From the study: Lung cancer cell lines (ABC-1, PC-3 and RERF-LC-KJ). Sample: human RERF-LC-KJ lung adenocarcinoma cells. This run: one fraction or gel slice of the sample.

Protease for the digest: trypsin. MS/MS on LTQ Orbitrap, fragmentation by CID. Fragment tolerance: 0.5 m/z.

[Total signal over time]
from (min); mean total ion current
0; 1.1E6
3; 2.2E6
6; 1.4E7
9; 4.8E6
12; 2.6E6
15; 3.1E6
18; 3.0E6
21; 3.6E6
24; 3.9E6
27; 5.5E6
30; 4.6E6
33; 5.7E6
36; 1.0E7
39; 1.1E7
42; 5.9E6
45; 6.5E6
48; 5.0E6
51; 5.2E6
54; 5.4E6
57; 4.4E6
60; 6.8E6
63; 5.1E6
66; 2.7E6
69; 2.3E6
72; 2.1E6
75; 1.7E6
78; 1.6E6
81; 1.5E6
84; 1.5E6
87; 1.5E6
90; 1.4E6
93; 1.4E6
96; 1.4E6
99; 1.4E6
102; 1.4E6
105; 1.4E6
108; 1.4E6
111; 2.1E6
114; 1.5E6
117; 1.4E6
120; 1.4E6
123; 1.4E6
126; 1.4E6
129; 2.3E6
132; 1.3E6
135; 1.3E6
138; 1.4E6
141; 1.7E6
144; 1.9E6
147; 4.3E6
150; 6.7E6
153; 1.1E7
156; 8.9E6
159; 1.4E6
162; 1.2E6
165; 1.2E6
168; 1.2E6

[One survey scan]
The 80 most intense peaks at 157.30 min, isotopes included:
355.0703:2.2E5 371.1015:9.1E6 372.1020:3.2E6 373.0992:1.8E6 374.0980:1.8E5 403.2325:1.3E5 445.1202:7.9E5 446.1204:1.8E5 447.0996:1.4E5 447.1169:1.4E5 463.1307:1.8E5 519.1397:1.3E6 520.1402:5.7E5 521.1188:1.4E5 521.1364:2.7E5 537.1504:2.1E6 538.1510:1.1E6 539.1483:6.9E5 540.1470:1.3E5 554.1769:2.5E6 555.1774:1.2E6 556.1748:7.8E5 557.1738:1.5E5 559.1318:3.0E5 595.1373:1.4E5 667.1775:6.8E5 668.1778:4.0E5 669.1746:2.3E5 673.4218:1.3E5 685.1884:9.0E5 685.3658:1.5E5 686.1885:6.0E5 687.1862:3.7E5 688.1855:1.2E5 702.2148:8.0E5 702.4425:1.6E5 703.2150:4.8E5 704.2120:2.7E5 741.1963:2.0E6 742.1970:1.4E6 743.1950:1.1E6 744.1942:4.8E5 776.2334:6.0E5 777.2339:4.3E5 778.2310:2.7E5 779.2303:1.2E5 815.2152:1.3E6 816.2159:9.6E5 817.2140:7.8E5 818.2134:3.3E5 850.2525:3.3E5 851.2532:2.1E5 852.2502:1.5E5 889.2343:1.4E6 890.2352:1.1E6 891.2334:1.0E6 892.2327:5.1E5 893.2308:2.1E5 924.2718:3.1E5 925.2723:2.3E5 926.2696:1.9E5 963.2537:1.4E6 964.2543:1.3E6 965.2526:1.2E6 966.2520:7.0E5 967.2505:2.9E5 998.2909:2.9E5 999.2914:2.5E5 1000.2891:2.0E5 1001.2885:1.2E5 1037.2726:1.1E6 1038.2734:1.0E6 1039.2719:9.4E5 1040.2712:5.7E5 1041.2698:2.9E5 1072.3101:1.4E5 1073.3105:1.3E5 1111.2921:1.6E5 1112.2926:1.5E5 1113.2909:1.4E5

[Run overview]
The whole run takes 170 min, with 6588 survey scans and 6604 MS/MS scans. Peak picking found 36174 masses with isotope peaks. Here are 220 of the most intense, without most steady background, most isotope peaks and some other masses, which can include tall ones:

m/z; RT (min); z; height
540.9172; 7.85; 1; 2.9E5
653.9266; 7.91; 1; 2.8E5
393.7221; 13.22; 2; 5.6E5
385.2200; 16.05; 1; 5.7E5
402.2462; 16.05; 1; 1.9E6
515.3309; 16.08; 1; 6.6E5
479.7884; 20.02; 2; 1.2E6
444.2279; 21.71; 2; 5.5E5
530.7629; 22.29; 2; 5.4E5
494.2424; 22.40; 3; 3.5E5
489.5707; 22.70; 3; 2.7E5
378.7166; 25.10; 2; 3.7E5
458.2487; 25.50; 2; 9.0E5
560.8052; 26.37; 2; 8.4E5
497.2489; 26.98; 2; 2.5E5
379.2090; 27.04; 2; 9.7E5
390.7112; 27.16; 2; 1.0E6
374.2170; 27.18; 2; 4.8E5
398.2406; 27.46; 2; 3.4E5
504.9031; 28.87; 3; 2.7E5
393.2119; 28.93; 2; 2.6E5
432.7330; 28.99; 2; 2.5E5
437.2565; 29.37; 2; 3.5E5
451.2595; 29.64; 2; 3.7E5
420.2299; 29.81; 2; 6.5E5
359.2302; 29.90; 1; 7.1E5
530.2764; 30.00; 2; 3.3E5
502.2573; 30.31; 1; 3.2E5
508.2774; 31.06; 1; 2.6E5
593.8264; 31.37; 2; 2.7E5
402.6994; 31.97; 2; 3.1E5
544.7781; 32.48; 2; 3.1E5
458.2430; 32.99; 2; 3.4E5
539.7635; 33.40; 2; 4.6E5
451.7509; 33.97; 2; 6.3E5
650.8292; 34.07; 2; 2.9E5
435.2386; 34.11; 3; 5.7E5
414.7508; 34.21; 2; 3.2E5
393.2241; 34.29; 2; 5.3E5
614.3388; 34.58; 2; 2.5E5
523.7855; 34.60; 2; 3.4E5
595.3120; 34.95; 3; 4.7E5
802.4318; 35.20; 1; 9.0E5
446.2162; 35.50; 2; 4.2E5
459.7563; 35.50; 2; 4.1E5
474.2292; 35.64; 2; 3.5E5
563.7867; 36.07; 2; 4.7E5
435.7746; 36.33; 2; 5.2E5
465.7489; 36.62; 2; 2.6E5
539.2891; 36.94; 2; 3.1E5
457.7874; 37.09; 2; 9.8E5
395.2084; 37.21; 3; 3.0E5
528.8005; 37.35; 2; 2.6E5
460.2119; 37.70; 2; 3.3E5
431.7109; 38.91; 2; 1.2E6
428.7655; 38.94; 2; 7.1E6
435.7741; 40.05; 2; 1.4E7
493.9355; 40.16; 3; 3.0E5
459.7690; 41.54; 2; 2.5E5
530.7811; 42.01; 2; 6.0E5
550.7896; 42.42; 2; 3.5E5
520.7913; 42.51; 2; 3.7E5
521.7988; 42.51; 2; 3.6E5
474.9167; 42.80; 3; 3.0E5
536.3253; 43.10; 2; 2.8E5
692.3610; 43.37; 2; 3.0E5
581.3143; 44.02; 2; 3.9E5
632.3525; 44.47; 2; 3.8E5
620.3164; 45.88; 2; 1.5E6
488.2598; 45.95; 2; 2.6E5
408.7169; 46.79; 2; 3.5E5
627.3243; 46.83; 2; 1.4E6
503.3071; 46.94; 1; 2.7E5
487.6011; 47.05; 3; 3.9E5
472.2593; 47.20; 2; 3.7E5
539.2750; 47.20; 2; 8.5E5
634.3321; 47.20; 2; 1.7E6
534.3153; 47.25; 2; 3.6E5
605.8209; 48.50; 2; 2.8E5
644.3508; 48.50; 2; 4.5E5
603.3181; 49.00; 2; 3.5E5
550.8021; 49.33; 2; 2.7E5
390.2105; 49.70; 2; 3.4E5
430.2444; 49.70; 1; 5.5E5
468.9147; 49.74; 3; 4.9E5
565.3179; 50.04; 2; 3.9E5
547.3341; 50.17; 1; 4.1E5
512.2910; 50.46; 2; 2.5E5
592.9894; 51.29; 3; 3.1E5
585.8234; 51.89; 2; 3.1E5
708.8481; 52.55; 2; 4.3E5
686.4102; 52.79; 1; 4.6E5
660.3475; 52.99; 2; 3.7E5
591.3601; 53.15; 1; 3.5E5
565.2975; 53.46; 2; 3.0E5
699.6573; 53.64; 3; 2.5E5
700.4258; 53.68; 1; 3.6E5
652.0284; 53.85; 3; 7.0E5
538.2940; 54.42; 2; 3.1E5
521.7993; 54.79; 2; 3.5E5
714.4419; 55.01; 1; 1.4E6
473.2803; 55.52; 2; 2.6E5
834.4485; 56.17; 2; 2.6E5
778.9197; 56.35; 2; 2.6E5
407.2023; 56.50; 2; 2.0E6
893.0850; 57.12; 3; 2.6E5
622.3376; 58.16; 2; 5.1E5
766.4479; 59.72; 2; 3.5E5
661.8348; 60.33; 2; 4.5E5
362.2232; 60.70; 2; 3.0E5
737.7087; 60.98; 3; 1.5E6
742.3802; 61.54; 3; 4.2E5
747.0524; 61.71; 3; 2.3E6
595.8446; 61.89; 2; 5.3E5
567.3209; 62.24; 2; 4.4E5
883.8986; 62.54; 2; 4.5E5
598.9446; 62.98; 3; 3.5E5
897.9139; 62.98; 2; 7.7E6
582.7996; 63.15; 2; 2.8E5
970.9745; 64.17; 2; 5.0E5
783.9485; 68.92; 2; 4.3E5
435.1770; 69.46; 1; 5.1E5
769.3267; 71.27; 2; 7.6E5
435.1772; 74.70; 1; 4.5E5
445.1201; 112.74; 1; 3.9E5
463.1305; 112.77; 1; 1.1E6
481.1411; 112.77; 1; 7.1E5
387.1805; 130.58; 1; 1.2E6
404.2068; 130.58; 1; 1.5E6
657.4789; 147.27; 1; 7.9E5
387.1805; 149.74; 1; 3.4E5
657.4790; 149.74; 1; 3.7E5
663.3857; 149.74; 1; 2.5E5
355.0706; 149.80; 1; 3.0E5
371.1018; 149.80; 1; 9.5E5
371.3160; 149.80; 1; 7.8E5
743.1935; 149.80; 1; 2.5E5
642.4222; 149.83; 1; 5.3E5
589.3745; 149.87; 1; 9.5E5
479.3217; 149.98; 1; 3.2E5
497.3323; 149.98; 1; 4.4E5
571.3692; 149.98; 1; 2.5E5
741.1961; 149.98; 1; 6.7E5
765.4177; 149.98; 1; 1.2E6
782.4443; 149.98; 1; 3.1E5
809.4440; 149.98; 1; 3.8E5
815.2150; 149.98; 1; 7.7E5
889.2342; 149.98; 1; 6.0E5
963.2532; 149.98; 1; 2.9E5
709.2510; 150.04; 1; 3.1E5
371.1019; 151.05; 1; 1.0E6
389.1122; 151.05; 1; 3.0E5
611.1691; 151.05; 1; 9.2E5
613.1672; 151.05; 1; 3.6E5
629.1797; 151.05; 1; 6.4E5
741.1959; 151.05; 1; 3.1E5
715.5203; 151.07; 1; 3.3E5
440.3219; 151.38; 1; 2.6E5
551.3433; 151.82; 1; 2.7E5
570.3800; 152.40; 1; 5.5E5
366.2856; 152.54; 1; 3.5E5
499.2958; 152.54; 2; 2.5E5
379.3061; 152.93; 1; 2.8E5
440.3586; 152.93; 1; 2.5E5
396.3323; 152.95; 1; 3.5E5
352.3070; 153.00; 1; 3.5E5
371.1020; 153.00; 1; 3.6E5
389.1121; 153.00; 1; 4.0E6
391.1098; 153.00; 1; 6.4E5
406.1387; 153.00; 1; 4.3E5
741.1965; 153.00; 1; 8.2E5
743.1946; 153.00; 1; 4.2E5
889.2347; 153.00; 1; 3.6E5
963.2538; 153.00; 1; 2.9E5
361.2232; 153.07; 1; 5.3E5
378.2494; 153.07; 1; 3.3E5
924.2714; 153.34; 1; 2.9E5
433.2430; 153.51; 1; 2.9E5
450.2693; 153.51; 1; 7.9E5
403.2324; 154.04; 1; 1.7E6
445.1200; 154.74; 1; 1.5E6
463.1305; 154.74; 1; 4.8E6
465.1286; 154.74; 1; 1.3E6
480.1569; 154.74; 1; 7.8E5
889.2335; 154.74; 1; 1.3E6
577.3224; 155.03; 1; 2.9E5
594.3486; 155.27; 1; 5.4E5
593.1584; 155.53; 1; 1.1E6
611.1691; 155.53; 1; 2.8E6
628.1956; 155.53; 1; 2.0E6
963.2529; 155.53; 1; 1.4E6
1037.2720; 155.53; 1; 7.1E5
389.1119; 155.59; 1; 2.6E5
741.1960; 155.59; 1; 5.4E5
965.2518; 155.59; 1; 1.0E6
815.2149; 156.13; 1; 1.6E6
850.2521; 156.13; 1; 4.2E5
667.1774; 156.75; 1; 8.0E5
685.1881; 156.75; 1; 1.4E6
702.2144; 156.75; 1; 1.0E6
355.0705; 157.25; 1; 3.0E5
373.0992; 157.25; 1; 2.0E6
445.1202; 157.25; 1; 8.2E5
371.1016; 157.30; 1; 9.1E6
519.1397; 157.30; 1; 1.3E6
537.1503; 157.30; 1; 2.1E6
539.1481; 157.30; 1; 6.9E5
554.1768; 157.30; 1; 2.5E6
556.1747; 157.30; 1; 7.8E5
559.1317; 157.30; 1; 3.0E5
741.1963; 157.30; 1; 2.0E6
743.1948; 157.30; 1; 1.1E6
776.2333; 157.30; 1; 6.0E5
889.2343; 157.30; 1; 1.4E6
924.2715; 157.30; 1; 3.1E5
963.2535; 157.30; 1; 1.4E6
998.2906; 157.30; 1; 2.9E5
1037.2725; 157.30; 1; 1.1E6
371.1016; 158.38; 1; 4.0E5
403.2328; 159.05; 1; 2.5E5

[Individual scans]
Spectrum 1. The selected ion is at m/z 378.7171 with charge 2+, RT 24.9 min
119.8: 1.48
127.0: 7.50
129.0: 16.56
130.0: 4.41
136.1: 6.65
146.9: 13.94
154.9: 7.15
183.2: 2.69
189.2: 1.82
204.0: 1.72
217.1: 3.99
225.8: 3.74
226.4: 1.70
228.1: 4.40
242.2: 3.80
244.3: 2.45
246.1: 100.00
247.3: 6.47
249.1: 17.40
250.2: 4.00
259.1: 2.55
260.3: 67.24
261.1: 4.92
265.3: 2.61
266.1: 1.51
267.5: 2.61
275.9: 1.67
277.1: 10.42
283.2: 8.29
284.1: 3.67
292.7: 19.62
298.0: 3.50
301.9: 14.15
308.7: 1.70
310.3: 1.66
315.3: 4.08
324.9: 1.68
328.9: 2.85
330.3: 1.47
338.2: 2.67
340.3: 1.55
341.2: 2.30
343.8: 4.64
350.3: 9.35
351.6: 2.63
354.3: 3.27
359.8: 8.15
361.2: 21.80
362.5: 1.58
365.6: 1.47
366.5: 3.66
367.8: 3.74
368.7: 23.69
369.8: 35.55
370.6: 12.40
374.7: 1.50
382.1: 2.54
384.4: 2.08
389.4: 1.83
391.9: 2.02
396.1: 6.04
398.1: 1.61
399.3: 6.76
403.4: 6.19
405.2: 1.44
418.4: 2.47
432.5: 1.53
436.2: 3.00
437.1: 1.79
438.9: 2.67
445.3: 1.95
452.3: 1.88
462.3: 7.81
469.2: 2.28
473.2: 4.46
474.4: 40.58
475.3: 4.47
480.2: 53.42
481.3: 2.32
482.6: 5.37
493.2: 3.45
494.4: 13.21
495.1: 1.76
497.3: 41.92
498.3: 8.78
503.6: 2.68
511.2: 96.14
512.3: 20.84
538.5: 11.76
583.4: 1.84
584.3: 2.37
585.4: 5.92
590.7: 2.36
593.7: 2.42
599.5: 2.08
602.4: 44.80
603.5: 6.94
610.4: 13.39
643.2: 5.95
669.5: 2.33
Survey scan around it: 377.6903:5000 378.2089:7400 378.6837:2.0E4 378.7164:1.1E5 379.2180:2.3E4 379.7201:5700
Peak assignments: 127.0 a2, 129.0 y1-18, 146.9 y1, 246.1 y2, 283.2 b3, 301.9 y5^2, 350.3 y6^2, 361.2 y3, 369.8 prec-18^2, 396.1 b4, 474.4 y4, 475.3 y4 M+1, 493.2 b5-18, 494.4 b5-17, 511.2 b5, 512.3 b5 M+1, 584.3 y5-18, 602.4 y5, 603.5 y5 M+1, 610.4 b6
Top candidate: GPQIDVK [low, 50%] or GPQLDVK [low, 50%]

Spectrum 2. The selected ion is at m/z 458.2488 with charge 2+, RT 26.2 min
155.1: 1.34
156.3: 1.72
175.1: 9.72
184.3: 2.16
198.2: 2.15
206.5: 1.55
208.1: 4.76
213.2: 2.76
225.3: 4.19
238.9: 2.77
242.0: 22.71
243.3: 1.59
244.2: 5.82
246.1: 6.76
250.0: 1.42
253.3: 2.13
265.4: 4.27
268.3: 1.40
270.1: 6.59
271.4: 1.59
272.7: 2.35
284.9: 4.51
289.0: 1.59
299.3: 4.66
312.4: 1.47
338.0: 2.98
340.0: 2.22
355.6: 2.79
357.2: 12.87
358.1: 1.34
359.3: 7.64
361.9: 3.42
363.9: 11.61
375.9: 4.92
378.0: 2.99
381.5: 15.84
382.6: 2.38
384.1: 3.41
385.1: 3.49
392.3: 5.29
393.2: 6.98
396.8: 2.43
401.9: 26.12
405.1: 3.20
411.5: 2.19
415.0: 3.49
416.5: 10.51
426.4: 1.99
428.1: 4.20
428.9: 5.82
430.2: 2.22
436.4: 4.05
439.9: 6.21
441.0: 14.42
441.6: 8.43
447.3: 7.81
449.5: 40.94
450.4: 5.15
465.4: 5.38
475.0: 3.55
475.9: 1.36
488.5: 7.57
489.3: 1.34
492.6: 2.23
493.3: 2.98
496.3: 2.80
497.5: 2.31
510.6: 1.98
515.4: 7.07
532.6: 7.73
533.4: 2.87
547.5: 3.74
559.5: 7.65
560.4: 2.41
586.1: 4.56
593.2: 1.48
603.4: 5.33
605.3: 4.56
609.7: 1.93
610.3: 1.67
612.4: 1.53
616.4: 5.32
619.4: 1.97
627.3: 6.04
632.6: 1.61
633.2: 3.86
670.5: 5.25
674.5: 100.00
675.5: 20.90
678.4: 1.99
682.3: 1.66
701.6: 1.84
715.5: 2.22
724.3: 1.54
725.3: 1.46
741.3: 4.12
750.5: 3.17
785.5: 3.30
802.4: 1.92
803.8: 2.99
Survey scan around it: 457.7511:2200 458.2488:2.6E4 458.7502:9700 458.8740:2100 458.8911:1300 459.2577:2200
Peak assignments: 175.1 y1, 242.0 b2, 246.1 y2, 357.2 b3, 358.1 b3 M+1, 359.3 y3, 401.9 y7^2, 449.5 prec-18^2, 670.5 b6, 674.5 y6, 675.5 y6 M+1
Top candidate: LQDAEIAR [high, 99%]

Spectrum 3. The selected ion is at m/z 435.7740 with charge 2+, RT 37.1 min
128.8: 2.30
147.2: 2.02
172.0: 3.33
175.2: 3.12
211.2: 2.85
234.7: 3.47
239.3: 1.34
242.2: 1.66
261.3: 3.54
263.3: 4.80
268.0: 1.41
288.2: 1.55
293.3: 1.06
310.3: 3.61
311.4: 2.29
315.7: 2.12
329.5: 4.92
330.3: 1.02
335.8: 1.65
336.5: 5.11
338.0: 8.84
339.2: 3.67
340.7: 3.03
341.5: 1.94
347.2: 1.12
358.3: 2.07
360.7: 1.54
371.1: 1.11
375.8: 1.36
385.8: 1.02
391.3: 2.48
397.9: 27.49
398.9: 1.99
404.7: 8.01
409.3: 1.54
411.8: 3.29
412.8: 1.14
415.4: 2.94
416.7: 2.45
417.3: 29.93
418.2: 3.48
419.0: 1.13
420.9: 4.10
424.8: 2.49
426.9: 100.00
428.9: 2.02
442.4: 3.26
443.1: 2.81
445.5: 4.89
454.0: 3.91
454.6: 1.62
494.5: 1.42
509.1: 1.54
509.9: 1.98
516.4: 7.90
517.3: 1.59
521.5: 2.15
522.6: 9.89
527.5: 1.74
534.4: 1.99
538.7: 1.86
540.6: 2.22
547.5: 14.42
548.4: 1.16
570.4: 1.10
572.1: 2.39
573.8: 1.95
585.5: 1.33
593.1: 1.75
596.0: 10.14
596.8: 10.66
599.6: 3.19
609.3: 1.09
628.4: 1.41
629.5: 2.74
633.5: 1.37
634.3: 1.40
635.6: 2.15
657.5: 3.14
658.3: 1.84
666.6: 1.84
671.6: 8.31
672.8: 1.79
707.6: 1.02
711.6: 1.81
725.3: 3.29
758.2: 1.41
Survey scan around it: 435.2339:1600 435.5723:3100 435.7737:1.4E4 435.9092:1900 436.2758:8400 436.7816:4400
Peak assignments: 147.2 y1, 261.3 y2, 417.3 y4, 418.2 y4 M+1, 426.9 prec-18^2, 516.4 y5, 517.3 y5 M+1, 629.5 y6
Top candidate: QLIVGVNK [fairly high, 95%]

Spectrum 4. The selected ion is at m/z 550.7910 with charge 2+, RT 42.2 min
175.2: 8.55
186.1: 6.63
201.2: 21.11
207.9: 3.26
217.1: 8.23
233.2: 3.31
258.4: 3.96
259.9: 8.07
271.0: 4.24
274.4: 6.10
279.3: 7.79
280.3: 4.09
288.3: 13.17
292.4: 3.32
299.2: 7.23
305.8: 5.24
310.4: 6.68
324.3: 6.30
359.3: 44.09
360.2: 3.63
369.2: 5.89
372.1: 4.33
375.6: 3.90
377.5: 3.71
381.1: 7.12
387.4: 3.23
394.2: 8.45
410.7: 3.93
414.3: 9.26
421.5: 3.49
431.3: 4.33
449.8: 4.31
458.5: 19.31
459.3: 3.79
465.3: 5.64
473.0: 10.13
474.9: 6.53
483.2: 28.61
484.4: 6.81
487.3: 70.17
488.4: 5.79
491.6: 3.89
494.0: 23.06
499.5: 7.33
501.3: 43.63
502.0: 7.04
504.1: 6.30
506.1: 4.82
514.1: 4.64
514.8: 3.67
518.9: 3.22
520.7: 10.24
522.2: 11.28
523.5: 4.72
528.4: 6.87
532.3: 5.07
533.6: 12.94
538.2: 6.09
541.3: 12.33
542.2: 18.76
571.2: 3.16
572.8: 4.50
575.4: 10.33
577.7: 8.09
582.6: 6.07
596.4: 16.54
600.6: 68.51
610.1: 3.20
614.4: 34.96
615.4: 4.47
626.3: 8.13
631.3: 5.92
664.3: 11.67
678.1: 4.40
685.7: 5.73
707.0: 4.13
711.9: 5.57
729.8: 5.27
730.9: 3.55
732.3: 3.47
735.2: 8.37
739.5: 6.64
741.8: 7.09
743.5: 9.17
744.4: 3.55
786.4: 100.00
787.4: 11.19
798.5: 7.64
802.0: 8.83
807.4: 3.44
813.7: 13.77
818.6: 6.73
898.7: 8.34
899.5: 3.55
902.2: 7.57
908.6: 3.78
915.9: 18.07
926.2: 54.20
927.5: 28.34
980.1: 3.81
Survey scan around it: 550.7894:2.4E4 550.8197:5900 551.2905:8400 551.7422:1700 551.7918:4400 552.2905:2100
Peak assignments: 175.2 y1, 186.1 b3, 288.3 y2, 359.3 y3, 360.2 y3 M+1, 458.5 y8^2, 483.2 b6-18, 484.4 b6-18 M+1, 487.3 y4, 488.4 y4 M+1, 494.0 y9^2, 501.3 b6, 542.2 prec-18^2, 596.4 b7-18, 600.6 y5, 614.4 b7, 615.4 b7 M+1, 786.4 y7, 787.4 y7 M+1, 898.7 y8-17 or a10, 908.6 b10-18
Top candidate: GGAEGELQALR [high, 99%]

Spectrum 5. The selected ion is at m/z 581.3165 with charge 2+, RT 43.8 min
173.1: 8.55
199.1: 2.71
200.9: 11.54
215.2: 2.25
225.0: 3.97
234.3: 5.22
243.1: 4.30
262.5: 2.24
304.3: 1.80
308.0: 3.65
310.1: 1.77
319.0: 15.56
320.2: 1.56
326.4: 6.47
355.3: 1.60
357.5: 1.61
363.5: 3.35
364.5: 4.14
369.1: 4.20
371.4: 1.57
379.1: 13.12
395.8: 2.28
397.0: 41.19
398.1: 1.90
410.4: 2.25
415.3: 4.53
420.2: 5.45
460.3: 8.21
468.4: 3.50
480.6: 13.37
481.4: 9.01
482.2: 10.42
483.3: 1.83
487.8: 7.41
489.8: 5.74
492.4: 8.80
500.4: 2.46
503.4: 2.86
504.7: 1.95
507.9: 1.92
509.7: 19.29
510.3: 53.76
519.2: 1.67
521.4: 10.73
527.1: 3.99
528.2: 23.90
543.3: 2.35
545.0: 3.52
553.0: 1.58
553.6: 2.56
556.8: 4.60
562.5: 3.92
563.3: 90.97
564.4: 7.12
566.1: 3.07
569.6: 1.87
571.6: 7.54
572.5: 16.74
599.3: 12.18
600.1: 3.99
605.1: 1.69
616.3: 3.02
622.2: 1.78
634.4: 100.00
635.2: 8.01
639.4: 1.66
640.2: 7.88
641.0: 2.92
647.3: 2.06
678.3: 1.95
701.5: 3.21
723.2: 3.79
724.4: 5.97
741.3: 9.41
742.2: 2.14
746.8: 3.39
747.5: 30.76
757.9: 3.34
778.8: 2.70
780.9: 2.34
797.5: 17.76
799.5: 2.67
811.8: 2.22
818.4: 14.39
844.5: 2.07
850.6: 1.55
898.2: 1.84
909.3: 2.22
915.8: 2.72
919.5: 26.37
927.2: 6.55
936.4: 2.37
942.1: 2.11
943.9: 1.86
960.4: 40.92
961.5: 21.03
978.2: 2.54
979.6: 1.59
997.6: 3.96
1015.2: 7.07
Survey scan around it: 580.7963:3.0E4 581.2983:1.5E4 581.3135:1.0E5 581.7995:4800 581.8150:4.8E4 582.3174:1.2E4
Peak assignments: 215.2 a2, 243.1 b2, 379.1 y3, 415.3 b4, 460.3 y9^2, 510.3 b5-18, 528.2 b5, 563.3 y5, 564.4 y5 M+1, 572.5 prec-18^2, 599.3 b6, 616.3 y6-18, 634.4 y6, 635.2 y6 M+1, 747.5 y7, 818.4 y8, 919.5 y9, 997.6 b10-18
Top candidate: EITALAPSTMK [high, 99%]

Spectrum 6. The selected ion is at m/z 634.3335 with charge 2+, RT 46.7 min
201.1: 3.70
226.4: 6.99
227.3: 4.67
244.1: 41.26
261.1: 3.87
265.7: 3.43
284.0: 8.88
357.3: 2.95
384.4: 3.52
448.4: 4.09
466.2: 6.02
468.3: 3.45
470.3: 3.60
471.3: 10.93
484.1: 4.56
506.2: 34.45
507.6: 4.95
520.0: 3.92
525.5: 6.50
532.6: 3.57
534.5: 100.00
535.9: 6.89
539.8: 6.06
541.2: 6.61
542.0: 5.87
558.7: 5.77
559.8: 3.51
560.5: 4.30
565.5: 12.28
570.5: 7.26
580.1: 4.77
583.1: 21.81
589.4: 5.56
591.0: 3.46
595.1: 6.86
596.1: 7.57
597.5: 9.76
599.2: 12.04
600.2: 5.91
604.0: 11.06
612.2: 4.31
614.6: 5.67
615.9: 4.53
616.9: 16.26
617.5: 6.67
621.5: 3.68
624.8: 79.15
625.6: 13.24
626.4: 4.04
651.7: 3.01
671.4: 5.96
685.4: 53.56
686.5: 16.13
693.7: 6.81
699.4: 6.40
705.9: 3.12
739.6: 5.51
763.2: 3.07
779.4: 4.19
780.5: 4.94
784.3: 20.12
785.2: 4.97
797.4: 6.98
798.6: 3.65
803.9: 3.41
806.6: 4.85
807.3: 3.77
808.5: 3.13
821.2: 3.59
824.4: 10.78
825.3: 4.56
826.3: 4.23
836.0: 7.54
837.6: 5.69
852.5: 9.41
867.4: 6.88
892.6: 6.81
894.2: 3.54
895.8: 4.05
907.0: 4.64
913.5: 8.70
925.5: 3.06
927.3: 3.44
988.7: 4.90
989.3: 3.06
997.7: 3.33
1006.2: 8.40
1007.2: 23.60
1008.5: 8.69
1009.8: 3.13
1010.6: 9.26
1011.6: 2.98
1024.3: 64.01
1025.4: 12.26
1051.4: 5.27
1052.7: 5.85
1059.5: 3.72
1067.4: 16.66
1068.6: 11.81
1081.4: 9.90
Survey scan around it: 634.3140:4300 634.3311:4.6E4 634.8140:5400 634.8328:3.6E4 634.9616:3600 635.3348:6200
Peak assignments: 201.1 b2, 244.1 y2, 466.2 b5-18, 471.3 y4, 484.1 b5, 506.2 y9^2, 534.5 y10^2, 583.1 b6, 599.2 y11^2, 685.4 y6, 686.5 y6 M+1, 784.3 y7, 785.2 y7 M+1, 797.4 b8, 894.2 b9-17, 913.5 y8, 1007.2 b10-17, 1010.6 y9, 1011.6 y9 M+1, 1024.3 b10, 1025.4 b10 M+1, 1067.4 y10, 1068.6 y10 M+1
Top candidate: AEGPEVDVNLPK [high, 99%]

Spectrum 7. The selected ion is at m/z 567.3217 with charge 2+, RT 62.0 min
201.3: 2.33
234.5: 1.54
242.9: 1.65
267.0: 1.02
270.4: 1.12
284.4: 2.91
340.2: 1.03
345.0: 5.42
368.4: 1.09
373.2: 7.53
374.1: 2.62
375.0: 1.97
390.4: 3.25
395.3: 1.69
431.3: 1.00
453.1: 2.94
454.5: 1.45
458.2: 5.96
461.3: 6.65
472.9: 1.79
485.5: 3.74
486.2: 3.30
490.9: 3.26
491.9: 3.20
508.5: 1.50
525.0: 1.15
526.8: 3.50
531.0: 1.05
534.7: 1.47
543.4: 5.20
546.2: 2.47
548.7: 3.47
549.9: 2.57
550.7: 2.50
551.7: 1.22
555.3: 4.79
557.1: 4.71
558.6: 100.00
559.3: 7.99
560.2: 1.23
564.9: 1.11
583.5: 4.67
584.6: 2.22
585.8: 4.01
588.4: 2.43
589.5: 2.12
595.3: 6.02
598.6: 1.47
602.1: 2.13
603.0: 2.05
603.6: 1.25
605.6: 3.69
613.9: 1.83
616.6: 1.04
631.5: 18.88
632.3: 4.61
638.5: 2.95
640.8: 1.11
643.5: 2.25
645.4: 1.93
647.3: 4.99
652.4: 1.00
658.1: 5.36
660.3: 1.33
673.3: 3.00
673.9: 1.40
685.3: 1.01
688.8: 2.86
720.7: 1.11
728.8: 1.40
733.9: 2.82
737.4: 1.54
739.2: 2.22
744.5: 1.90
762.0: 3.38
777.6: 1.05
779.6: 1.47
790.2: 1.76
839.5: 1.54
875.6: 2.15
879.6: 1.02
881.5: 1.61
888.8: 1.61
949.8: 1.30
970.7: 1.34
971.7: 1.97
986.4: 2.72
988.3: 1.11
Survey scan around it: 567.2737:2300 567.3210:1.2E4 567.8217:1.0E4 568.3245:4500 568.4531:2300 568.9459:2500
Peak assignments: 373.2 b4-17, 390.4 b4, 461.3 y4, 543.4 b6-17, 558.6 prec-18^2, 631.5 y6, 632.3 y6 M+1
Top candidate: QGGFLGLSNIK [fairly high, 90%]

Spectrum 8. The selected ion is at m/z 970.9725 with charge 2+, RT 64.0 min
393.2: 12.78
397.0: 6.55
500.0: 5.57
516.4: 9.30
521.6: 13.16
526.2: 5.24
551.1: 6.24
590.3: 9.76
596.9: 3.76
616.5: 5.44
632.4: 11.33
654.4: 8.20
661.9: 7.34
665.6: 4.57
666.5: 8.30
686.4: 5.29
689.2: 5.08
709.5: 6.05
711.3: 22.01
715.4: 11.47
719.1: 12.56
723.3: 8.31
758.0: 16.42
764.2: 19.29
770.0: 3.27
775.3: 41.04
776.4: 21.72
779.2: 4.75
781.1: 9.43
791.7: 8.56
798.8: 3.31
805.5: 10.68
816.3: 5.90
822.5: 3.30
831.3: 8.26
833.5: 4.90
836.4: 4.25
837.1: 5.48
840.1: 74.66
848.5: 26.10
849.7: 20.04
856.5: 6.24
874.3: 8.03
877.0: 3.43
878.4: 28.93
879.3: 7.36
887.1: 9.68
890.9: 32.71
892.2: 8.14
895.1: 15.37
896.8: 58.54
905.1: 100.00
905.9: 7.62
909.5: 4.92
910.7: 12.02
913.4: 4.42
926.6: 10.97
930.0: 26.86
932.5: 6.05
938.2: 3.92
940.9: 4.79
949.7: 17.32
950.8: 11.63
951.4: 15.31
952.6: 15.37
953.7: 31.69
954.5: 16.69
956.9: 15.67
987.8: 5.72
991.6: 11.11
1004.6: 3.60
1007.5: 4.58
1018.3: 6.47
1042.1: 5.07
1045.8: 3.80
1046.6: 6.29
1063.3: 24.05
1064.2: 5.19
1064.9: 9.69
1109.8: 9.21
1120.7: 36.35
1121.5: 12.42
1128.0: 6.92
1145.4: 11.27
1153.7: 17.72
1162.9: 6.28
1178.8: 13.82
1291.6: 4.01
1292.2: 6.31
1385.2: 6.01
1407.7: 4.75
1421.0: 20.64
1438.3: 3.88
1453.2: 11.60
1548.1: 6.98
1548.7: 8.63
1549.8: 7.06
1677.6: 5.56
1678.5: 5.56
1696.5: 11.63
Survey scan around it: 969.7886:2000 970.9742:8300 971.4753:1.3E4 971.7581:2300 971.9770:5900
Peak assignments: 393.2 y3, 551.1 b5, 764.2 y6, 775.3 b14^2, 779.2 b7, 848.5 b15^2, 878.4 b8, 879.3 b8 M+1, 905.1 b16^2, 932.5 y8-18, 991.6 b9, 1063.3 y9, 1064.2 y9 M+1, 1120.7 b10, 1121.5 b10 M+1, 1291.6 b12, 1548.7 b14, 1549.8 b14 M+1, 1677.6 b15-18, 1678.5 b15-18 M+1
Top candidate: LGEHNIDVLEGNEQFIN [high, 99%]

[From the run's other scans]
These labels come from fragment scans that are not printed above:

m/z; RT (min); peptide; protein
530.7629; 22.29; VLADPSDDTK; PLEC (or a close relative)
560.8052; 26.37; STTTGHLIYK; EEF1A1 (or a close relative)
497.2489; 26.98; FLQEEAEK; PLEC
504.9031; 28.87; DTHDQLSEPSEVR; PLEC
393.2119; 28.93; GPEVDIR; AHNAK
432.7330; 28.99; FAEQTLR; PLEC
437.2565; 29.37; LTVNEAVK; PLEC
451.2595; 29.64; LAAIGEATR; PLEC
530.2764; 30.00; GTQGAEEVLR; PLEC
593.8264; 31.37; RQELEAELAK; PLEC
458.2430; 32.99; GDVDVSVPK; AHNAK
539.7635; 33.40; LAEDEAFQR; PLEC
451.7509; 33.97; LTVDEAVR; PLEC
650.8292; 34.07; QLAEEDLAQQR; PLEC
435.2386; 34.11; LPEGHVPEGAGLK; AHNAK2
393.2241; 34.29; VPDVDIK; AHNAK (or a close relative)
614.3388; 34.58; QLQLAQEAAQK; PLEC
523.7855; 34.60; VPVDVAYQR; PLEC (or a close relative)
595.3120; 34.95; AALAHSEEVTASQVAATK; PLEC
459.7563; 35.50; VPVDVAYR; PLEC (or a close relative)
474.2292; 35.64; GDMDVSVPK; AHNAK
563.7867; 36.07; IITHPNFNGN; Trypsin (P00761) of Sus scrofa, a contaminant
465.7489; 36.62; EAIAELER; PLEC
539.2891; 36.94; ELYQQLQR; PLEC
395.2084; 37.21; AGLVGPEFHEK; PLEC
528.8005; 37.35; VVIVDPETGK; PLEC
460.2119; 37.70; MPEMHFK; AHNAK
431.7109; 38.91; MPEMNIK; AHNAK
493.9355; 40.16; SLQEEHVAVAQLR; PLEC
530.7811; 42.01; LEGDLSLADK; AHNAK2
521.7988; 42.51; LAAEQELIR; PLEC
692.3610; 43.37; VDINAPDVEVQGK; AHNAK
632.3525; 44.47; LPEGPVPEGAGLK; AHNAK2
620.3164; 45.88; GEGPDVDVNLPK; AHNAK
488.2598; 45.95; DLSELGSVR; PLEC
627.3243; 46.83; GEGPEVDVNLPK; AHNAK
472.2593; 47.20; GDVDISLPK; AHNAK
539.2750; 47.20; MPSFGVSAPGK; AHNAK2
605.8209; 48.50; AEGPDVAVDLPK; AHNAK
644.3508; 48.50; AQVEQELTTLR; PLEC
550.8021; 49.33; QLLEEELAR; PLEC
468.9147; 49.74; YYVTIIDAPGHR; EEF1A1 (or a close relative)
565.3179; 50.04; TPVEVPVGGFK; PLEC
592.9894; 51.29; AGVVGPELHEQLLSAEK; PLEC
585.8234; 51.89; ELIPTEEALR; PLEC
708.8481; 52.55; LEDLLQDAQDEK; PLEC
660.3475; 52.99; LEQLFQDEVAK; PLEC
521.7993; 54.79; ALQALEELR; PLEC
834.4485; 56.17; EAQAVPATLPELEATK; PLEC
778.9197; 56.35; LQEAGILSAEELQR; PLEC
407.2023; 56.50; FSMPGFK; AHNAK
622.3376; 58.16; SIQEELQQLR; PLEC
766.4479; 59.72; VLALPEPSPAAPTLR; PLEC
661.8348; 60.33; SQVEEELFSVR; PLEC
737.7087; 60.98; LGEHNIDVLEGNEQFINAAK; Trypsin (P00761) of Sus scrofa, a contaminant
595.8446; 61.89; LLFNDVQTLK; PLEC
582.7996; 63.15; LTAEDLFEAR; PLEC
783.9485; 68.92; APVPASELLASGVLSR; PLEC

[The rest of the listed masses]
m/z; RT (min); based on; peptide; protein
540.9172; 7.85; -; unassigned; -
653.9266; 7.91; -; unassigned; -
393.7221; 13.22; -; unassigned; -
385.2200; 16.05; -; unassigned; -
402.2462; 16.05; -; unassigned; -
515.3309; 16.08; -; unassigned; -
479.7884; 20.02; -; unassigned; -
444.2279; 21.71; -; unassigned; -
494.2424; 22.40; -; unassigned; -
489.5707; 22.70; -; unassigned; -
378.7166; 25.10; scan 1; GPQIDVK (I or L uncertain); AHNAK2
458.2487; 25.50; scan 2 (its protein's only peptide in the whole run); LQDAEIAR; S100A6 (rests on one peptide)
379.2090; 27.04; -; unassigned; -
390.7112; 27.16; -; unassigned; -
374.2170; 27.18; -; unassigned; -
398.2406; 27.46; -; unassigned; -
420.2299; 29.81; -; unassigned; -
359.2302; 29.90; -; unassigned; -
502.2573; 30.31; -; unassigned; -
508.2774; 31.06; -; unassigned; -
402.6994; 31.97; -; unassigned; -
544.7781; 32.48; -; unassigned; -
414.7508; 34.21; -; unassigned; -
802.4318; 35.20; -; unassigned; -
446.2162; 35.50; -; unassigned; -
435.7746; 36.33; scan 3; QLIVGVNK; EEF1A1 (or a close relative)
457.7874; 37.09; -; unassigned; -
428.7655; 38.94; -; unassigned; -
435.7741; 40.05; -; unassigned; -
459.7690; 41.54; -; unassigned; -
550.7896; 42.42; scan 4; GGAEGELQALR; PLEC
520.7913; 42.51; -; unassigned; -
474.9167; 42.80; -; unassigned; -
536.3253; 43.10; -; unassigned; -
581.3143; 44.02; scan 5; EITALAPSTMK; ACTG1 (or a close relative)
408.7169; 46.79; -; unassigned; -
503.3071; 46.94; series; probably an ethoxylated polymer, one of a series 44.026 Da apart in neutral mass; -
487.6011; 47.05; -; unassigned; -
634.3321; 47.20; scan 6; AEGPEVDVNLPK; AHNAK
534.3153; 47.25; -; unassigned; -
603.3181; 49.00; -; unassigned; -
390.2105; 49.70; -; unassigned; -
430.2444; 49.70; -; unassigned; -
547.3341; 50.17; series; probably an ethoxylated polymer, one of a series 44.026 Da apart in neutral mass; -
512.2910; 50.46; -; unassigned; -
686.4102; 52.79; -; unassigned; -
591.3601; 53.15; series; probably an ethoxylated polymer, one of a series 44.026 Da apart in neutral mass; -
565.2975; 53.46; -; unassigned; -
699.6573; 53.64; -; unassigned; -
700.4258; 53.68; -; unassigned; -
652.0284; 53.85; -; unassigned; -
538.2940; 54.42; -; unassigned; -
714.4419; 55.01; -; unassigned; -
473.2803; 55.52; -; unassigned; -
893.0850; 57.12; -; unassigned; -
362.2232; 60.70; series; probably an ethoxylated polymer, one of a series 44.026 Da apart in neutral mass; -
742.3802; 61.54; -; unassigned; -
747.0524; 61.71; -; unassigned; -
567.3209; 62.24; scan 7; QGGFLGLSNIK; MUC1
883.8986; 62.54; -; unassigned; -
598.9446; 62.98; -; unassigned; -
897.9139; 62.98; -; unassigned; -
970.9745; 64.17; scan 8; LGEHNIDVLEGNEQFIN; Trypsin (P00761) of Sus scrofa, a contaminant
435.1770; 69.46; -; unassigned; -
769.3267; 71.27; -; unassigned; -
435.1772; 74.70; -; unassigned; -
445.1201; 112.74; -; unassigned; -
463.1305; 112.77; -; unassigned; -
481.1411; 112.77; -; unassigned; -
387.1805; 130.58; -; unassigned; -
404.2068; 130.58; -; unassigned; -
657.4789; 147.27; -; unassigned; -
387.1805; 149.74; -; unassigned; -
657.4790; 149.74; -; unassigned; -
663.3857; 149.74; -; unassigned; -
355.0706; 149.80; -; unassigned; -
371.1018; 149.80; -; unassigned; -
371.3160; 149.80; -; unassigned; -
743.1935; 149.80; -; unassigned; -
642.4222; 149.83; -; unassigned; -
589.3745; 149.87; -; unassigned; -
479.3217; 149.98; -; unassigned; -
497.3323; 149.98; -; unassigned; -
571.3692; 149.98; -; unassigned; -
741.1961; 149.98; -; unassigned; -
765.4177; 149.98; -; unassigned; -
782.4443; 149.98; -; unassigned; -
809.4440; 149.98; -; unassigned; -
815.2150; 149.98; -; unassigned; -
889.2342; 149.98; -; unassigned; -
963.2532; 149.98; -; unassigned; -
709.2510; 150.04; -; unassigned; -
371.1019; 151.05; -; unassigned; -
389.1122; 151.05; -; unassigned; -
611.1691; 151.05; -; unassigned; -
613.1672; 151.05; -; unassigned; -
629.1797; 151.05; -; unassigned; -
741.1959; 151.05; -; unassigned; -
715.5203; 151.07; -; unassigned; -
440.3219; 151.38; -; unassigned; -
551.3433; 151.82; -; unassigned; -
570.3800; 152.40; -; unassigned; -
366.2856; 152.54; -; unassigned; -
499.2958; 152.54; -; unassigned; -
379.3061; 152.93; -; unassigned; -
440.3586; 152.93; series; probably an ethoxylated polymer, one of a series 44.026 Da apart in neutral mass; -
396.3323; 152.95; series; probably an ethoxylated polymer, one of a series 44.026 Da apart in neutral mass; -
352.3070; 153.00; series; probably an ethoxylated polymer, one of a series 44.026 Da apart in neutral mass; -
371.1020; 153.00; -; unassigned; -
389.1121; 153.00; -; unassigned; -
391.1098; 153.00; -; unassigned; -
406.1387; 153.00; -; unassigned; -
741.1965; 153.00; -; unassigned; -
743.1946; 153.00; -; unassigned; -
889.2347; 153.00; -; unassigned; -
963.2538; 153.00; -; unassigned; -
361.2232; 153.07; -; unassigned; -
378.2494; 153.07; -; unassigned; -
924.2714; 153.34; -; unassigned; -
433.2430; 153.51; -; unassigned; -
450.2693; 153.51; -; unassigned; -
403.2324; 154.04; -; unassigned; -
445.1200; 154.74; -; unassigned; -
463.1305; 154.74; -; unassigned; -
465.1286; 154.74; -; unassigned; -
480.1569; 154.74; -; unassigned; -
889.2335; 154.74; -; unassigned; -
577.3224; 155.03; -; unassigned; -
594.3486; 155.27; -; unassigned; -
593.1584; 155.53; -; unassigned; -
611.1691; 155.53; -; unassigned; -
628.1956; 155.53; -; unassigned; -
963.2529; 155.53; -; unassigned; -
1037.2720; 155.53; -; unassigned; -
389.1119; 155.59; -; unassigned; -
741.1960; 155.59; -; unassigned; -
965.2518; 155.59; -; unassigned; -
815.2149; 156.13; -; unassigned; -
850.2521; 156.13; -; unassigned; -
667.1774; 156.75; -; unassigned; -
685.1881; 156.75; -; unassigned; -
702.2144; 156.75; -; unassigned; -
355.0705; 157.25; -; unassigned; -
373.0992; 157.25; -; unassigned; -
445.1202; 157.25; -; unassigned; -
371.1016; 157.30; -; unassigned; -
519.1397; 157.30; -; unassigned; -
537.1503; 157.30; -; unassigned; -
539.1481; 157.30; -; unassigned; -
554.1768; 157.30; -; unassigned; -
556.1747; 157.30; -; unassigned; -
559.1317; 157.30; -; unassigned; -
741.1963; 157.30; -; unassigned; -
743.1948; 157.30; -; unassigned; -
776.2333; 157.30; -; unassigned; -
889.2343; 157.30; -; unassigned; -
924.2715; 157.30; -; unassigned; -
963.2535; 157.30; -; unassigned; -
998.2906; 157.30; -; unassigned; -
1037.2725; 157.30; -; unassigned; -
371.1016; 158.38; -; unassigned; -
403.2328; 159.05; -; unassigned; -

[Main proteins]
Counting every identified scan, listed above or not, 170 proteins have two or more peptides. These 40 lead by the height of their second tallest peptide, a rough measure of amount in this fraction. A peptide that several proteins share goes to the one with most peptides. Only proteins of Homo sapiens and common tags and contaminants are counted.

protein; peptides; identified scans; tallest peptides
Neuroblast differentiation-associated protein AHNAK (AHNAK, Q09666); 143; 191; 2.0E6 1.7E6 1.5E6
Elongation factor 1-alpha 1 (EEF1A1, P68104) (or a close relative); 12; 22; 1.7E6 1.6E6 8.4E5
Trypsin (P00761, Sus scrofa), a common contaminant; 7; 23; 1.0E7 1.5E6 1.1E6
Protein AHNAK2 (AHNAK2, Q8IVF2); 77; 92; 8.5E5 6.0E5 5.7E5
Plectin (PLEC, Q15149); 200; 265; 6.3E5 5.4E5 5.3E5
Actin, cytoplasmic 2 (ACTG1, P63261) (or a close relative); 10; 17; 4.1E5 3.9E5 2.8E5
L-lactate dehydrogenase A chain (LDHA, P00338); 7; 8; 2.2E5 2.0E5 1.4E5
Ubiquitin-ribosomal protein eL40 fusion protein (UBA52, P62987) (or a close relative); 4; 5; 5.2E5 1.8E5 5.7E4
Mucin-5B (MUC5B, Q9HC84); 26; 26; 1.6E5 1.5E5 1.3E5
Heat shock protein HSP 90-beta (HSP90AB1, P08238); 22; 24; 1.7E5 1.5E5 1.4E5
Sarcoplasmic/endoplasmic reticulum calcium ATPase 2 (ATP2A2, P16615); 12; 13; 1.5E5 1.4E5 1.3E5
Retinoic acid-induced protein 3 (GPRC5A, Q8NFJ5); 3; 4; 1.3E5 1.3E5 6.7E4
Sodium/potassium-transporting ATPase subunit alpha-1 (ATP1A1, P05023); 16; 16; 1.5E5 1.2E5 1.0E5
Fatty acid synthase (FASN, P49327); 45; 51; 2.0E5 1.1E5 9.5E4
Cytoplasmic dynein 1 heavy chain 1 (DYNC1H1, Q14204); 84; 91; 1.1E5 1.0E5 9.9E4
Amino acid transporter heavy chain SLC3A2 (SLC3A2, P08195); 10; 10; 1.5E5 1.0E5 8.7E4
Reticulon-4 (RTN4, Q9NQC3); 4; 4; 1.3E5 9.2E4 1.7E4
Serine/arginine repetitive matrix protein 2 (SRRM2, Q9UQ35); 26; 26; 1.1E5 9.0E4 9.0E4
Solute carrier family 25 member 3 (SLC25A3, Q00325); 4; 4; 2.0E5 7.8E4 7.0E4
Pyruvate kinase PKM (PKM, P14618); 10; 10; 9.2E4 7.5E4 5.8E4
Heat shock cognate 71 kDa protein (HSPA8, P11142); 12; 15; 8.7E4 7.4E4 6.7E4
Neutral amino acid transporter B(0) (SLC1A5, Q15758); 5; 5; 9.0E4 7.4E4 3.9E4
Signal peptide peptidase (HM13, Q8TCT9); 6; 6; 7.8E4 7.2E4 4.7E4
Large neutral amino acids transporter small subunit 1 (SLC7A5, Q01650); 4; 4; 9.4E4 6.6E4 4.4E4
Annexin A2 (ANXA2, P07355); 9; 9; 7.1E4 6.5E4 5.9E4
Elongation factor 2 (EEF2, P13639); 14; 14; 8.6E4 6.4E4 4.6E4
Very-long-chain enoyl-CoA reductase (TECR, Q9NZ01); 4; 5; 6.9E4 6.4E4 2.5E4
Keratin, type II cytoskeletal 7 (KRT7, P08729); 12; 12; 7.3E4 6.1E4 6.1E4
Protein ERGIC-53 (LMAN1, P49257); 3; 3; 7.5E4 6.0E4 1.4E4
Clathrin heavy chain 1 (CLTC, Q00610); 13; 13; 8.8E4 5.9E4 3.1E4
Monocarboxylate transporter 4 (SLC16A3, O15427); 3; 3; 5.9E4 5.6E4 1.4E4
Transketolase (TKT, P29401); 8; 8; 7.1E4 5.3E4 4.6E4
Dolichyl-diphosphooligosaccharide--protein glycosyltransferase subunit 2 (RPN2, P04844); 4; 4; 6.1E4 5.2E4 3.8E4
Endoplasmic reticulum chaperone BiP (HSPA5, P11021); 11; 11; 1.0E5 5.0E4 4.8E4
Protein SON (SON, P18583); 13; 13; 9.3E4 4.8E4 4.6E4
Heat shock protein HSP 90-alpha (HSP90AA1, P07900); 10; 11; 6.8E4 4.8E4 4.2E4
Coatomer subunit beta' (COPB2, P35606); 11; 11; 5.5E4 4.6E4 3.6E4
Ribosome-binding protein 1 (RRBP1, Q9P2E9); 27; 27; 5.9E4 4.5E4 4.2E4
Dolichyl-diphosphooligosaccharide--protein glycosyltransferase subunit STT3A (STT3A, P46977); 5; 5; 5.7E4 4.5E4 4.3E4
Dolichyl-diphosphooligosaccharide--protein glycosyltransferase subunit 1 (RPN1, P04843); 8; 8; 5.2E4 4.4E4 3.6E4